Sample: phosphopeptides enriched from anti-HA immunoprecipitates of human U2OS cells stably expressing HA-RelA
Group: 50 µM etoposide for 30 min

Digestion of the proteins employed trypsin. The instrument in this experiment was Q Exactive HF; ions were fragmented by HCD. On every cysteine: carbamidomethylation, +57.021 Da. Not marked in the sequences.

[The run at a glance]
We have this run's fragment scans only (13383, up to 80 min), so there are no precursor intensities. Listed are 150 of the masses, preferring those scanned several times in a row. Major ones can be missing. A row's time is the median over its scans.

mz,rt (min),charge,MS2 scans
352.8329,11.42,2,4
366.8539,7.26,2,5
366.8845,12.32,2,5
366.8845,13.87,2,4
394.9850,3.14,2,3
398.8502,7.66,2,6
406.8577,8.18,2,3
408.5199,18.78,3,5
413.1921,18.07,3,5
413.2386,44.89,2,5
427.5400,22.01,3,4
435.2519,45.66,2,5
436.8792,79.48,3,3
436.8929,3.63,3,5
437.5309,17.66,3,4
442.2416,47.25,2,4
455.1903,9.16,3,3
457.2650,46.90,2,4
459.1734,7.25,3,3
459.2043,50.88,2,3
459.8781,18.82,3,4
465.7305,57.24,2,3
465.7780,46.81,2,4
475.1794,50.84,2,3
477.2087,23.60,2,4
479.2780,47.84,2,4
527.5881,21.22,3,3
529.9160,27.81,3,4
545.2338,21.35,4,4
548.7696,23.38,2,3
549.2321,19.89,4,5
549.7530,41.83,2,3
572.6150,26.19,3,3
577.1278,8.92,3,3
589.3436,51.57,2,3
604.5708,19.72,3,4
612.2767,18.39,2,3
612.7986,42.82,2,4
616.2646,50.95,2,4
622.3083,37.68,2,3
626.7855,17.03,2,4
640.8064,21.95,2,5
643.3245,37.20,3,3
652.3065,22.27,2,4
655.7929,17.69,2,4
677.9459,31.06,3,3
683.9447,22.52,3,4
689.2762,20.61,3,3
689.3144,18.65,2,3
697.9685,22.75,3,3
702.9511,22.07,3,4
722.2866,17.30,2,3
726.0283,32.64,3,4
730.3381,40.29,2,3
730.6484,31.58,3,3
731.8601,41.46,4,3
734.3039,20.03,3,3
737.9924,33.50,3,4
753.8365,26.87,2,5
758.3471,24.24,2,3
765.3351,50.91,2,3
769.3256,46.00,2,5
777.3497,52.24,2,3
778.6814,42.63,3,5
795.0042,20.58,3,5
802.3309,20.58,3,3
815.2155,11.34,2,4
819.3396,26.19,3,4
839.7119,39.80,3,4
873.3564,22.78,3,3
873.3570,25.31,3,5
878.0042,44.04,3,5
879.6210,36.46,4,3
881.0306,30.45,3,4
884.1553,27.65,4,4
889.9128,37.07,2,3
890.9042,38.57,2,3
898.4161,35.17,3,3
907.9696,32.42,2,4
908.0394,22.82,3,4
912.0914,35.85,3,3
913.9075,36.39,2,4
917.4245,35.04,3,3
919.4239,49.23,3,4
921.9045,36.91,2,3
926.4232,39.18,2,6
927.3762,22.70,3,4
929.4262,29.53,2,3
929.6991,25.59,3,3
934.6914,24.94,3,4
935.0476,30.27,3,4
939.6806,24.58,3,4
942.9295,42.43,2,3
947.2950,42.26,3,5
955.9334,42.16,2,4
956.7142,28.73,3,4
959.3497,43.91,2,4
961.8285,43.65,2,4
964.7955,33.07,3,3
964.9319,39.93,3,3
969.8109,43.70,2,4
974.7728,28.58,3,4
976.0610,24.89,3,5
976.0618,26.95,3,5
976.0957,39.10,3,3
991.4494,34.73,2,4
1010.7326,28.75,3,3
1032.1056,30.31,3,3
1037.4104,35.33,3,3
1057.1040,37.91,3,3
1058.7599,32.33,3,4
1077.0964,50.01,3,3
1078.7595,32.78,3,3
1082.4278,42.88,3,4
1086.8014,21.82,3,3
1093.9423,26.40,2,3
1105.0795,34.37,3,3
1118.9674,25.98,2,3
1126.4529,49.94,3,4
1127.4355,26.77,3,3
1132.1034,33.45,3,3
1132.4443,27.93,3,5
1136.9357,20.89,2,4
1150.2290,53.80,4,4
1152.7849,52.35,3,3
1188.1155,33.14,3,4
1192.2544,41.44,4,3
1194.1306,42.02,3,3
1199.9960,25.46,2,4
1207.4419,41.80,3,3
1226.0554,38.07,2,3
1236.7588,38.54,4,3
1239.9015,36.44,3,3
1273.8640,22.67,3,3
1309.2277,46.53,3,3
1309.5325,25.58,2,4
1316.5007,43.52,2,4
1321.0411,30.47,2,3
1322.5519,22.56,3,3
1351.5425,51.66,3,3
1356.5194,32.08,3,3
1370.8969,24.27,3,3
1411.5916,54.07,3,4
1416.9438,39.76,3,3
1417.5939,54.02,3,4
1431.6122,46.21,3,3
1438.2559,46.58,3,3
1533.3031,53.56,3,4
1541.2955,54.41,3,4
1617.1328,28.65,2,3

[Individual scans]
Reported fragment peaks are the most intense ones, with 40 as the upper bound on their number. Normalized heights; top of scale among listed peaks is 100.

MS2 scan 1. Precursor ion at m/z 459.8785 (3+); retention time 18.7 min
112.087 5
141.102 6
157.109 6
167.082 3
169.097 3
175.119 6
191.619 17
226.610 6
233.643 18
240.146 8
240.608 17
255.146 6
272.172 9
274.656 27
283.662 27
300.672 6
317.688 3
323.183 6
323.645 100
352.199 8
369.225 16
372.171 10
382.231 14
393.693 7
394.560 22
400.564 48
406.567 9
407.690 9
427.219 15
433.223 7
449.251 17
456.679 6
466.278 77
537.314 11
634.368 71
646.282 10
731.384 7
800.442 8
Top hit: RRS[Phospho]PS[Phospho]PAPPPR (very high, 99%)
What each peak is: 112.087 imm R-NH3, 141.102 int(PA-CO), 157.109 b2++, 169.097 int(PA), 175.119 y1, 191.619 b3-H3PO4++, 233.643 y4++, 240.146 b4-H3PO4++, 240.608 b3++, 255.146 y2-NH3, 272.172 y2, 317.688 y6++, 323.645 b5-H3PO4++, 352.199 y3-NH3, 369.225 y3, 372.171 b6-H3PO4++, 382.231 b3-H3PO4, 407.690 b7-H3PO4++, 427.219 precursor-H3PO4+++, 449.251 y4-NH3, 456.679 b7++, 466.278 y4, 537.314 y5, 634.368 y6, 646.282 b5-H3PO4, 800.442 y8-H3PO4

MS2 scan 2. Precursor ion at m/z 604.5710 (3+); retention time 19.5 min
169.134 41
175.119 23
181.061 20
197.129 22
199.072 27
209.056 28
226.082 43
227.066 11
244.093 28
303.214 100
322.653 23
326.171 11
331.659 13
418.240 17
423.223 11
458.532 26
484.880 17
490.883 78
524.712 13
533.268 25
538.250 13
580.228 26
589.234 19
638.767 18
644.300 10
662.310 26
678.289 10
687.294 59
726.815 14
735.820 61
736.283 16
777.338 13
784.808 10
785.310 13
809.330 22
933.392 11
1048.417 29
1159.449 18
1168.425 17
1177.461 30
Top hit: ENPPVEDS[Phospho]SDEDDKR (low, 55%) / ENPPVEDSS[Phospho]DEDDKR (low, 40%)
What each peak is for the leading candidate: 169.134 int(PV-CO), 175.119 y1, 197.129 int(PV), 226.082 b2-H2O, 227.066 b2-NH3, 244.093 b2, 303.214 y2, 322.653 y5-H2O++, 326.171 int(PVE), 331.659 y5++, 418.240 y3, 423.223 int(PPVE), 524.712 y9-H3PO4++, 533.268 y4, 538.250 int(PPVED), 589.234 y10-H3PO4++, 638.767 y11-H3PO4++, 644.300 y5-H2O, 662.310 y5, 687.294 y12-H3PO4++, 735.820 y13-H3PO4++, 736.283 y12++, 777.338 y6, 784.808 y13++, 785.310 y13++ isotope, 933.392 y8-H3PO4, 1048.417 y9-H3PO4, 1177.461 y10-H3PO4

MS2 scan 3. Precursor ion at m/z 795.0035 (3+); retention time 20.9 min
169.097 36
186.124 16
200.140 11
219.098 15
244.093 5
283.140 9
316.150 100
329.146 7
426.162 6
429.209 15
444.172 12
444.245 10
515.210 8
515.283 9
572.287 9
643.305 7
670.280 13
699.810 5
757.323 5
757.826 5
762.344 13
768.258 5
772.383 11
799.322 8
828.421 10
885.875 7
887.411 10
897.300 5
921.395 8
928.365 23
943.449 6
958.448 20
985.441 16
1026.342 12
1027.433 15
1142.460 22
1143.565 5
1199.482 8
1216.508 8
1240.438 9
Top hit: KGAGDGS[Phospho]DEEVDGKADGAEAKPAE (very high, 99%)
What each peak is: 169.097 b2-NH3, 186.124 b2, 200.140 int(KA), 219.098 y2, 244.093 int(AGD), 316.150 y3, 329.146 int(GAEA), 429.209 b5, 444.245 y4, 515.283 y5, 572.287 y12++, 670.280 b8-H3PO4, 699.810 b15-H3PO4++, 757.323 b16-H3PO4++, 757.826 b16-H3PO4++ isotope, 762.344 precursor-H3PO4+++, 768.258 b8, 772.383 y8, 799.322 b9-H3PO4, 885.875 b19-H3PO4++, 887.411 y9, 897.300 b9, 921.395 b20-H3PO4++, 928.365 b10-H3PO4, 958.448 y10, 985.441 b21-H3PO4++, 1026.342 b10, 1027.433 b11-H3PO4, 1142.460 b12-H3PO4, 1143.565 y12, 1199.482 b13-H3PO4, 1240.438 b12

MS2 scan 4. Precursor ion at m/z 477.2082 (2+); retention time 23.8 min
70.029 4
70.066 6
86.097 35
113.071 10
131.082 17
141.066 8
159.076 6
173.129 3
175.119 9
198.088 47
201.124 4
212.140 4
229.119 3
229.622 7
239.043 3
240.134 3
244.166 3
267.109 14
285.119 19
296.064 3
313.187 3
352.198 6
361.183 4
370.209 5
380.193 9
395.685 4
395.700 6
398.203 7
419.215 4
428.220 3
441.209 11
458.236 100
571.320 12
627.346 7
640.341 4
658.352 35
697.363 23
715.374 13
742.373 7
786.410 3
Top hit: S[Phospho]AGSIPGER (very high, 99%)
What each peak is: 70.066 imm P, 86.097 imm L/I, 141.066 b2-H3PO4, 173.129 int(SI-CO), 175.119 y1, 198.088 b3-H3PO4, 201.124 int(SI), 229.622 y4++, 239.043 b2, 285.119 b4-H3PO4, 296.064 b3, 361.183 y3, 398.203 b5-H3PO4, 428.220 precursor-H3PO4++, 441.209 y4-NH3, 458.236 y4, 571.320 y5, 640.341 y6-H2O, 658.352 y6, 697.363 y7-H2O, 715.374 y7, 786.410 y8

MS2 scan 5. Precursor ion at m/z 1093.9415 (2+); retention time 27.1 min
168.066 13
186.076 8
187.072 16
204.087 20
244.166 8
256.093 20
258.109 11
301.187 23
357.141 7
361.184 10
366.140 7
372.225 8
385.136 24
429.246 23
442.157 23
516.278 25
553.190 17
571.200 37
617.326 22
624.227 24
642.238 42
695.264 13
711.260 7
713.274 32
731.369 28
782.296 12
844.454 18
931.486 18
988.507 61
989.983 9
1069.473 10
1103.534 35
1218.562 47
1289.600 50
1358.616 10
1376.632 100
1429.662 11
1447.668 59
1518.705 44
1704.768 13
Top hit: S[Phospho]EGEGEAASADDGSLNTSGAGPK (very high, 99%)
What each peak is: 187.072 int(EG), 244.166 y2, 256.093 b3-H3PO4, 258.109 int(GEA), 301.187 y3, 372.225 y4, 385.136 b4-H3PO4, 429.246 y5, 442.157 b5-H3PO4, 516.278 y6, 571.200 b6-H3PO4, 617.326 y7, 642.238 b7-H3PO4, 713.274 b8-H3PO4, 731.369 y8, 844.454 y9, 931.486 y10, 988.507 y11, 1103.534 y12, 1218.562 y13, 1289.600 y14, 1358.616 y15-H2O, 1376.632 y15, 1429.662 y16-H2O, 1447.668 y16, 1518.705 y17, 1704.768 y19

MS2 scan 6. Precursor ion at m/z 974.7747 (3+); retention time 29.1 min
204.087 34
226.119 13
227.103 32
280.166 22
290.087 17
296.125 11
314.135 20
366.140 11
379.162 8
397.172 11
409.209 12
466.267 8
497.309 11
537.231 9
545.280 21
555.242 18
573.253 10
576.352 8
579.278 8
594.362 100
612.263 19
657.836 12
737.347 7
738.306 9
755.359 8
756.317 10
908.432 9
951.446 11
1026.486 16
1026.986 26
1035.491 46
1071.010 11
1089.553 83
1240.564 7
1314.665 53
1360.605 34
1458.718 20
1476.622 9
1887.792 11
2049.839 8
Top hit: S[Phospho]LPESTSAPASGPSDGSPQPCTHPPGPVK (low, 60%) / SLPESTS[Phospho]APASGPSDGSPQPCTHPPGPVK (very low, 15%) / SLPES[Phospho]TSAPASGPSDGSPQPCTHPPGPVK (very low, 10%) / SLPEST[Phospho]SAPASGPSDGSPQPCTHPPGPVK (very low, 5%)
What each peak is for the leading candidate: 226.119 int(PQ), 227.103 int(PE), 280.166 b3-H3PO4, 296.125 int(PES-H2O), 314.135 int(PES), 409.209 b4-H3PO4, 497.309 y5, 545.280 y10++, 573.253 int(PESTSA), 594.362 y6, 657.836 y12++, 755.359 b8-H3PO4, 951.446 y19++, 1026.486 y21-H2O++, 1026.986 y21-NH3++, 1035.491 y21++, 1071.010 y22++, 1089.553 y10, 1314.665 y12, 1458.718 y14

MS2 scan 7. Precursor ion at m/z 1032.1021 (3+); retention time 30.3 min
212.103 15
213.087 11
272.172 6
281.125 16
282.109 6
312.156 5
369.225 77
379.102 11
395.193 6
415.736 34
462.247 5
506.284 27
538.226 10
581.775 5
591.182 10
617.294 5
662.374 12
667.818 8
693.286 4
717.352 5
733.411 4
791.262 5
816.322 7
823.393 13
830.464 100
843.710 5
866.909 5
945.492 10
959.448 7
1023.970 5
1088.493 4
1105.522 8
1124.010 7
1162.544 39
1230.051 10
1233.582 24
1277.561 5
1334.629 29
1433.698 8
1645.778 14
Top hit: AGEPNS[Phospho]PDAEEANSPDVTAGCDPAGVHPPR (very high, 99%)
What each peak is: 212.103 int(PN), 213.087 int(PD), 272.172 y2, 312.156 int(PDV), 369.225 y3, 379.102 int(PNS[Phospho]), 415.736 y8++, 462.247 int(PAGVH), 506.284 y4, 538.226 b6-H3PO4, 581.775 y11++, 591.182 int(PNS[Phospho]PD), 617.294 y12++, 662.374 y6, 667.818 y13++, 717.352 y14++, 733.411 y7, 823.393 y16++, 830.464 y8, 866.909 y17++, 945.492 y9, 959.448 y19++, 1023.970 y20++, 1088.493 y21++, 1105.522 y10, 1124.010 y22++, 1162.544 y11, 1230.051 y24++, 1233.582 y12, 1334.629 y13, 1433.698 y14, 1645.778 y16

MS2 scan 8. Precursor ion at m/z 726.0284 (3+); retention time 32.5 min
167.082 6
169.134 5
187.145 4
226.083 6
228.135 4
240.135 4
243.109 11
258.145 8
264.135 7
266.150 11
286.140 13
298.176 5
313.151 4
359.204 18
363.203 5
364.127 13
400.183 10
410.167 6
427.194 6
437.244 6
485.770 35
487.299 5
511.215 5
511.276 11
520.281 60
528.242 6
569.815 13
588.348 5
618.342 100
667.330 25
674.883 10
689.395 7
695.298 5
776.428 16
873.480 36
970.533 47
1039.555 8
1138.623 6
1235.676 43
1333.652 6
Top hit: DGLNQTTIPVS[Phospho]PPSTTKPSR (very high, 99%)
What each peak is: 228.135 int(LN), 243.109 int(NQ), 258.145 a3, 286.140 b3, 359.204 y3, 364.127 int(PVS[Phospho]), 400.183 b4, 437.244 y8++, 485.770 y9++, 487.299 y4, 511.215 b5-NH3, 520.281 y10-H3PO4++, 528.242 b5, 569.815 y11-H3PO4++, 588.348 y5, 618.342 y12-H3PO4++, 667.330 y12++, 674.883 y13-H3PO4++, 689.395 y6, 776.428 y7, 873.480 y8, 970.533 y9, 1138.623 y11-H3PO4, 1235.676 y12-H3PO4, 1333.652 y12

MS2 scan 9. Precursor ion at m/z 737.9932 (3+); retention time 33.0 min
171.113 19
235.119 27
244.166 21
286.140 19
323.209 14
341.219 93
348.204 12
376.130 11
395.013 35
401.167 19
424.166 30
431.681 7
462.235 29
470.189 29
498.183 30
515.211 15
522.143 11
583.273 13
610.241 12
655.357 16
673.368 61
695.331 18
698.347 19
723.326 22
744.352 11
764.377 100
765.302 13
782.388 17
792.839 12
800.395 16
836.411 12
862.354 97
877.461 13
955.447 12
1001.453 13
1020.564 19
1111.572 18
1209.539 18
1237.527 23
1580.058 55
Top hit: LGDDNLCNTPHLPPCS[Phospho]PPK (very high, 99%)
What each peak is: 171.113 b2, 235.119 int(PH), 244.166 y2, 286.140 b3, 323.209 y3-H2O, 341.219 y3, 348.204 int(PHL), 376.130 int(CNT), 401.167 b4, 431.681 y7++, 498.183 b5-NH3, 515.211 b5, 522.143 int(PPCS[Phospho]), 764.377 y7-H3PO4, 765.302 y6, 792.839 y13++, 800.395 y14-H3PO4++, 862.354 y7, 877.461 y8-H3PO4, 1111.572 y10-H3PO4, 1209.539 a11, 1237.527 b11

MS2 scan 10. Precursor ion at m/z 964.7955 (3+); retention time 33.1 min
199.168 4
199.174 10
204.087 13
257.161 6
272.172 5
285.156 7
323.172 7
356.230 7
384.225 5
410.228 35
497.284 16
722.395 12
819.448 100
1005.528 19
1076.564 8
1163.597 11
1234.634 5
Top hit: GGGLVTASGGGSTNNNAGGEASAWPPQPQPR (high, 90%)
What each peak is: 257.161 a4, 272.172 y2, 285.156 b4, 323.172 int(PPQ), 356.230 a5, 384.225 b5, 410.228 y7++, 497.284 y4, 722.395 y6, 819.448 y7, 1005.528 y8, 1076.564 y9, 1163.597 y10, 1234.634 y11

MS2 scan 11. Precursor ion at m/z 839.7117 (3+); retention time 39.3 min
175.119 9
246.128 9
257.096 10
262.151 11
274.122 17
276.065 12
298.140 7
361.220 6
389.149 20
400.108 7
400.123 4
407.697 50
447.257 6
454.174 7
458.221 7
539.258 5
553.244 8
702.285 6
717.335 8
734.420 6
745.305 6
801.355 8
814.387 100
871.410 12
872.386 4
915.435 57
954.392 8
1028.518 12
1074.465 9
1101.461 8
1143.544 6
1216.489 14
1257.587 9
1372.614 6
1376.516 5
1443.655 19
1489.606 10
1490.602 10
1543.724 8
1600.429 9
Top hit: LCDFGSASHVADNDITPY[Phospho]LVSR (very high, 99%)
What each peak is: 175.119 y1, 246.128 a2, 262.151 y2, 274.122 b2, 276.065 int(CD), 361.220 y3, 389.149 b3, 407.697 y6++, 454.174 int(PY[Phospho]L), 458.221 y7++, 553.244 int(PY[Phospho]LV), 717.335 y5, 745.305 b14++, 814.387 y6, 915.435 y7, 1028.518 y8, 1074.465 b10, 1143.544 y9, 1257.587 y10, 1372.614 y11, 1443.655 y12, 1489.606 b14, 1490.602 b14 isotope

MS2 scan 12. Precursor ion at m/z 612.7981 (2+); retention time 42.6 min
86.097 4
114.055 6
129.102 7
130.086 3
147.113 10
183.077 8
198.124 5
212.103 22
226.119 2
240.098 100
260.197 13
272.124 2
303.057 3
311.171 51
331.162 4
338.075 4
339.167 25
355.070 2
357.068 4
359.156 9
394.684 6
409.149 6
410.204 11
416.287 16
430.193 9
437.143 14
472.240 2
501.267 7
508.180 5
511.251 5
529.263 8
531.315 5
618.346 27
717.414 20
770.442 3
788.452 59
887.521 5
Top hit: [Acetyl]-AS[Phospho]GVAVSDGVIK (very high, 99%)
What each peak is: 86.097 imm L/I, 114.055 b1, 129.102 y1-H2O, 130.086 y1-NH3, 147.113 y1, 183.077 b2-H3PO4, 240.098 b3-H3PO4, 260.197 y2, 272.124 int(DGV), 338.075 b3, 339.167 b4-H3PO4, 359.156 int(VSDG), 409.149 a4, 410.204 b5-H3PO4, 416.287 y4, 437.143 b4, 508.180 b5, 531.315 y5, 618.346 y6, 717.414 y7, 770.442 y8-H2O, 788.452 y8, 887.521 y9

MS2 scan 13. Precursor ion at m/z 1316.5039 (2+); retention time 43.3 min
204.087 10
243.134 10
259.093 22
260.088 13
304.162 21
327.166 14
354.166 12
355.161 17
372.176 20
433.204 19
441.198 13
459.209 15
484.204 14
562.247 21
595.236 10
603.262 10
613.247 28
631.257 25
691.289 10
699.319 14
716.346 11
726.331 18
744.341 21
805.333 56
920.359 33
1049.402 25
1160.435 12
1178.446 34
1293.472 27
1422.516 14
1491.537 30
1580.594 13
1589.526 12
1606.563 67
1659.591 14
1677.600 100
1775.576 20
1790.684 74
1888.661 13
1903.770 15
Top hit: GDSIEEILADS[Phospho]EDEEDNEEEER (very high, 99%)
What each peak is: 243.134 int(IE), 259.093 int(EE), 260.088 b3, 304.162 y2, 354.166 int(IEE-H2O), 355.161 b4-H2O, 372.176 int(IEE), 433.204 y3, 459.209 int(SIEE), 484.204 b5-H2O, 562.247 y4, 603.262 a6, 613.247 b6-H2O, 631.257 b6, 691.289 y5, 716.346 a7, 726.331 b7-H2O, 744.341 b7, 805.333 y6, 920.359 y7, 1049.402 y8, 1160.435 y9-H2O, 1178.446 y9, 1293.472 y10, 1422.516 y11, 1491.537 y12-H3PO4, 1589.526 y12, 1606.563 y13-H3PO4, 1677.600 y14-H3PO4, 1775.576 y14, 1790.684 y15-H3PO4, 1888.661 y15, 1903.770 y16-H3PO4

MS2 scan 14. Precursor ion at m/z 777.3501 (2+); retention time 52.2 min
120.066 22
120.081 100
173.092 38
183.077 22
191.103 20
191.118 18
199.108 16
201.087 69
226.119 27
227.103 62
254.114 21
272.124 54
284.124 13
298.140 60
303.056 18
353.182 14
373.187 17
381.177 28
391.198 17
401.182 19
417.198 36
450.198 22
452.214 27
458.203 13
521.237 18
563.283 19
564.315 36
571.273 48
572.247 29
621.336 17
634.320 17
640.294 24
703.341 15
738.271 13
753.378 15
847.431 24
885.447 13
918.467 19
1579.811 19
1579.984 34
Top hit: EAAFGGGLLS[Phospho]PGPEAT (very high, 99%)
What each peak is: 120.066 y1, 120.081 imm F, 173.092 a2, 183.077 b2-H2O, 191.103 y2, 199.108 int(PE-CO), 201.087 b2, 227.103 int(PE), 254.114 b3-H2O, 272.124 b3, 284.124 int(GPE), 298.140 int(PEA), 381.177 int(PGPE), 401.182 b4-H2O, 417.198 y4, 452.214 int(PGPEA), 458.203 b5-H2O, 571.273 y6, 572.247 b7-H2O, 640.294 y7-H3PO4, 703.341 b8, 738.271 y7, 753.378 y8-H3PO4, 885.447 b10-H3PO4

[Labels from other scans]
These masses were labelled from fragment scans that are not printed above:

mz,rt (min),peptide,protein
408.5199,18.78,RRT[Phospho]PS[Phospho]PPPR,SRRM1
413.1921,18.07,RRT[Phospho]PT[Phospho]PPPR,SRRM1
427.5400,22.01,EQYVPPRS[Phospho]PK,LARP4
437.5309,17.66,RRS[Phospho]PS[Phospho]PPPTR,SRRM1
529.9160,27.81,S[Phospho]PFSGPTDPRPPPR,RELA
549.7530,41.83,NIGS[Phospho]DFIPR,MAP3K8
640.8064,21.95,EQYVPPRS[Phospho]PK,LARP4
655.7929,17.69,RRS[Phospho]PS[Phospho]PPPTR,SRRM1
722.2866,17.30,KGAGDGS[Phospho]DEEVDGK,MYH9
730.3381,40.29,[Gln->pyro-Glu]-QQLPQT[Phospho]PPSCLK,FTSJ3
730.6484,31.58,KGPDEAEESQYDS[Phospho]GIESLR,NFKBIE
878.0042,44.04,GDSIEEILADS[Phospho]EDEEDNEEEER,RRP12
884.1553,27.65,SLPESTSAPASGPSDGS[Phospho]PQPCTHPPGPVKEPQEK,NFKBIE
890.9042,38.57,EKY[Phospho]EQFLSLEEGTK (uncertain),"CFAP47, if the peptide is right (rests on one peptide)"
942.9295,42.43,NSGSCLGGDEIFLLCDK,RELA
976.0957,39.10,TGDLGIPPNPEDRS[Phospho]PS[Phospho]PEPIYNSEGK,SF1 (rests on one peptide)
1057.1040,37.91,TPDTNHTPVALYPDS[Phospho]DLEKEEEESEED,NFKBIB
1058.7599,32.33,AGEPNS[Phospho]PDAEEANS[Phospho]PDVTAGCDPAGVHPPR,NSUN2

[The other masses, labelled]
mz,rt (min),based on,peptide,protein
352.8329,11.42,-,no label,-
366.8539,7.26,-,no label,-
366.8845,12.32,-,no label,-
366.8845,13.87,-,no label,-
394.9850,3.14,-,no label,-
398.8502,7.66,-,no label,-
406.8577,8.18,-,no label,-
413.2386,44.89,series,"probably a PEG-type polymer or detergent, one of a series 44.026 Da apart in neutral mass",-
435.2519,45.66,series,"probably a PEG-type polymer or detergent, one of a series 44.026 Da apart in neutral mass",-
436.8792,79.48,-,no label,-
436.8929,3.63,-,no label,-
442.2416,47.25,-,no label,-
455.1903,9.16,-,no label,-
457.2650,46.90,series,"probably a PEG-type polymer or detergent, one of a series 44.026 Da apart in neutral mass",-
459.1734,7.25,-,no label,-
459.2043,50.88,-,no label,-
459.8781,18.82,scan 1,RRS[Phospho]PS[Phospho]PAPPPR,SRRM1
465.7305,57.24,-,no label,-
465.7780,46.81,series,"probably a PEG-type polymer or detergent, one of a series 44.026 Da apart in neutral mass",-
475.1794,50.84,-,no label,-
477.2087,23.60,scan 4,S[Phospho]AGSIPGER,RELA
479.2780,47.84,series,"probably a PEG-type polymer or detergent, one of a series 44.026 Da apart in neutral mass",-
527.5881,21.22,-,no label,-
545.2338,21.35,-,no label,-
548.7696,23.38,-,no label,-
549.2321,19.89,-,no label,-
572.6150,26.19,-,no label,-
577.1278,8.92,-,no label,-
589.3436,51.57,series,"probably a PEG-type polymer or detergent, one of a series 44.026 Da apart in neutral mass",-
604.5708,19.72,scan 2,ENPPVEDS[Phospho]SDEDDKR (site uncertain),STT3B
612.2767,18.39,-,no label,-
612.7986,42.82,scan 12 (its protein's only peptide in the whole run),[Acetyl]-AS[Phospho]GVAVSDGVIK,CFL1 (rests on one peptide)
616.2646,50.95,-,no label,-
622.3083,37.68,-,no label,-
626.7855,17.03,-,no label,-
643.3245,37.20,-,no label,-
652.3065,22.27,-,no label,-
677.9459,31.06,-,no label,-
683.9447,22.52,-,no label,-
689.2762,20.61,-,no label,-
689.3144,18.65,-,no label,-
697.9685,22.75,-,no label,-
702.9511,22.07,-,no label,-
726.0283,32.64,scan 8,DGLNQTTIPVS[Phospho]PPSTTKPSR,LARP4
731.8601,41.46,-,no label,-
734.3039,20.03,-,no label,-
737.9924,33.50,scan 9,LGDDNLCNTPHLPPCS[Phospho]PPK,CDC6
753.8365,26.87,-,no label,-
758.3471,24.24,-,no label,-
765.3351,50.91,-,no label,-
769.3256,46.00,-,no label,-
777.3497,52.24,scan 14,EAAFGGGLLS[Phospho]PGPEAT,RELB
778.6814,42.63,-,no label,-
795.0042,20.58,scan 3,KGAGDGS[Phospho]DEEVDGKADGAEAKPAE,MYH9
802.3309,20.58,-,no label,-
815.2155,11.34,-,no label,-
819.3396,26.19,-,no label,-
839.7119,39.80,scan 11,LCDFGSASHVADNDITPY[Phospho]LVSR,PRP4K
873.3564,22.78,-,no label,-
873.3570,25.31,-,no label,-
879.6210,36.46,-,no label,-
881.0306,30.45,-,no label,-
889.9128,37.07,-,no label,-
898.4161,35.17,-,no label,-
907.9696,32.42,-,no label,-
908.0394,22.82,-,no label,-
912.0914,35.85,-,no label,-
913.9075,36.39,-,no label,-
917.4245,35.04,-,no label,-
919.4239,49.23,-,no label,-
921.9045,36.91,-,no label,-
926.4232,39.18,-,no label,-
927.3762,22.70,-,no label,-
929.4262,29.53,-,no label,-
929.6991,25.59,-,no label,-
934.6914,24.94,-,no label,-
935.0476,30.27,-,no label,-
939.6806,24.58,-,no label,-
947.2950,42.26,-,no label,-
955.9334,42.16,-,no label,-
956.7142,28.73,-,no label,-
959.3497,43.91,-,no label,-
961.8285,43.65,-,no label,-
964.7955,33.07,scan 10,GGGLVTASGGGSTNNNAGGEASAWPPQPQPR,ZBTB10
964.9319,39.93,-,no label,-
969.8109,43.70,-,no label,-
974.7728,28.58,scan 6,S[Phospho]LPESTSAPASGPSDGSPQPCTHPPGPVK (site uncertain),NFKBIE
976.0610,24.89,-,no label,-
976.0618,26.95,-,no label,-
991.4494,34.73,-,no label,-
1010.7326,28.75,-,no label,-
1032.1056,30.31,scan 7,AGEPNS[Phospho]PDAEEANSPDVTAGCDPAGVHPPR,NSUN2
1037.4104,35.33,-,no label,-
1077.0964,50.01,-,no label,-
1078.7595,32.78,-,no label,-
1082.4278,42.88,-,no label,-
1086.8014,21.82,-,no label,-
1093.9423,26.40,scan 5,S[Phospho]EGEGEAASADDGSLNTSGAGPK,BABAM1
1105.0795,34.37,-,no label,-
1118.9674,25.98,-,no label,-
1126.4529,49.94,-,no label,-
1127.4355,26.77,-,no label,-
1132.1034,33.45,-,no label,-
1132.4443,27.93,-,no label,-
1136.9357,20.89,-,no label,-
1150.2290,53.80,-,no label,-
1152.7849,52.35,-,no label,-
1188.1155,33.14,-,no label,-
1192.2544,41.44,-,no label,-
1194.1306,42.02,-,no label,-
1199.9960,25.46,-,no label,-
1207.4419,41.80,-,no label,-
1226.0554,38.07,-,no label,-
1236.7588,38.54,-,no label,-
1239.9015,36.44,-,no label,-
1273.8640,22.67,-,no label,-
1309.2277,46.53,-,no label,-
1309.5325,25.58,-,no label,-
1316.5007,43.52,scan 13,GDSIEEILADS[Phospho]EDEEDNEEEER,RRP12
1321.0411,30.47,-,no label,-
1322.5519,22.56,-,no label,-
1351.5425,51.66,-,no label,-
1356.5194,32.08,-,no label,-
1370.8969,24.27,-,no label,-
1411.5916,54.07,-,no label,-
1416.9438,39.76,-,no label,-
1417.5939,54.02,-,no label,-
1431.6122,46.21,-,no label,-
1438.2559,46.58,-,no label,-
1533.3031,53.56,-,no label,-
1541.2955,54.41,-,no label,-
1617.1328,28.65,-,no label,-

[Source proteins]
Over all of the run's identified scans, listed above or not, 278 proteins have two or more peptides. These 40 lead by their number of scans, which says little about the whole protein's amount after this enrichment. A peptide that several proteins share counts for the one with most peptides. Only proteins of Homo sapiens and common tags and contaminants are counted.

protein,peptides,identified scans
"Serine/arginine repetitive matrix protein 1 (SRRM1, Q8IYB3)",22,64
"Transcription factor p65 (RELA, Q04206)",17,49
"Nuclear factor NF-kappa-B p100 subunit (NFKB2, Q00653)",19,39
"Treacle protein (TCOF1, Q13428)",24,35
"Breast cancer anti-estrogen resistance protein 3 (BCAR3, O75815)",11,26
"pre-rRNA 2'-O-ribose RNA methyltransferase FTSJ3 (FTSJ3, Q8IY81)",8,24
"Nuclear factor NF-kappa-B p105 subunit (NFKB1, P19838)",6,24
"Myosin-9 (MYH9, P35579)",6,22
"NF-kappa-B inhibitor epsilon (NFKBIE, O00221)",5,21
"Probable ATP-dependent RNA helicase DDX41 (DDX41, Q9UJV9)",8,19
"Y-box-binding protein 1 (YBX1, P67809)",6,19
"La-related protein 4 (LARP4, Q71RC2)",5,19
"NF-kappa-B inhibitor beta (NFKBIB, Q15653)",13,18
"Vimentin (VIM, P08670)",12,17
"ATP-binding cassette sub-family F member 1 (ABCF1, Q8NE71)",8,17
"Plectin (PLEC, Q15149)",10,16
"RNA cytosine C(5)-methyltransferase NSUN2 (NSUN2, Q08J23)",5,16
"MAP7 domain-containing protein 1 (MAP7D1, Q3KQU3)",10,14
"RRP12-like protein (RRP12, Q5JTH9)",3,14
"PHD and RING finger domain-containing protein 1 (PHRF1, Q9P1Y6)",10,13
"Rho GTPase-activating protein 23 (ARHGAP23, Q9P227)",9,13
"Neuroblast differentiation-associated protein AHNAK (AHNAK, Q09666)",9,12
"NHS-like protein 3 (NHSL3, Q9P206)",9,12
"BRCA1-A complex subunit RAP80 (UIMC1, Q96RL1)",7,12
"Melanoma-associated antigen D2 (MAGED2, Q9UNF1)",6,12
"Ras GTPase-activating protein nGAP (RASAL2, Q9UJF2)",8,11
"Rho guanine nucleotide exchange factor 40 (ARHGEF40, Q8TER5)",8,11
"Zinc finger protein 281 (ZNF281, Q9Y2X9)",6,11
"Nuclear mitotic apparatus protein 1 (NUMA1, Q14980)",6,11
"Unconventional myosin-IXb (MYO9B, Q13459)",7,10
"StAR-related lipid transfer protein 13 (STARD13, Q9Y3M8)",7,10
"Breast cancer anti-estrogen resistance protein 1 (BCAR1, P56945)",7,10
"EZH inhibitory protein (EZHIP, Q86X51)",6,10
"Coiled-coil domain-containing protein 86 (CCDC86, Q9H6F5)",5,10
"Dolichyl-diphosphooligosaccharide--protein glycosyltransferase subunit STT3B (STT3B, Q8TCJ2)",5,10
"Inner centromere protein (INCENP, Q9NQS7)",6,9
"Oxysterol-binding protein-related protein 3 (OSBPL3, Q9H4L5)",4,9
"Alpha-S1-casein (CSN1S1, P02662, Bos taurus), a common contaminant",4,9
"Histone H1.4 (H1-4, P10412)",3,9
"Protein SON (SON, P18583)",6,8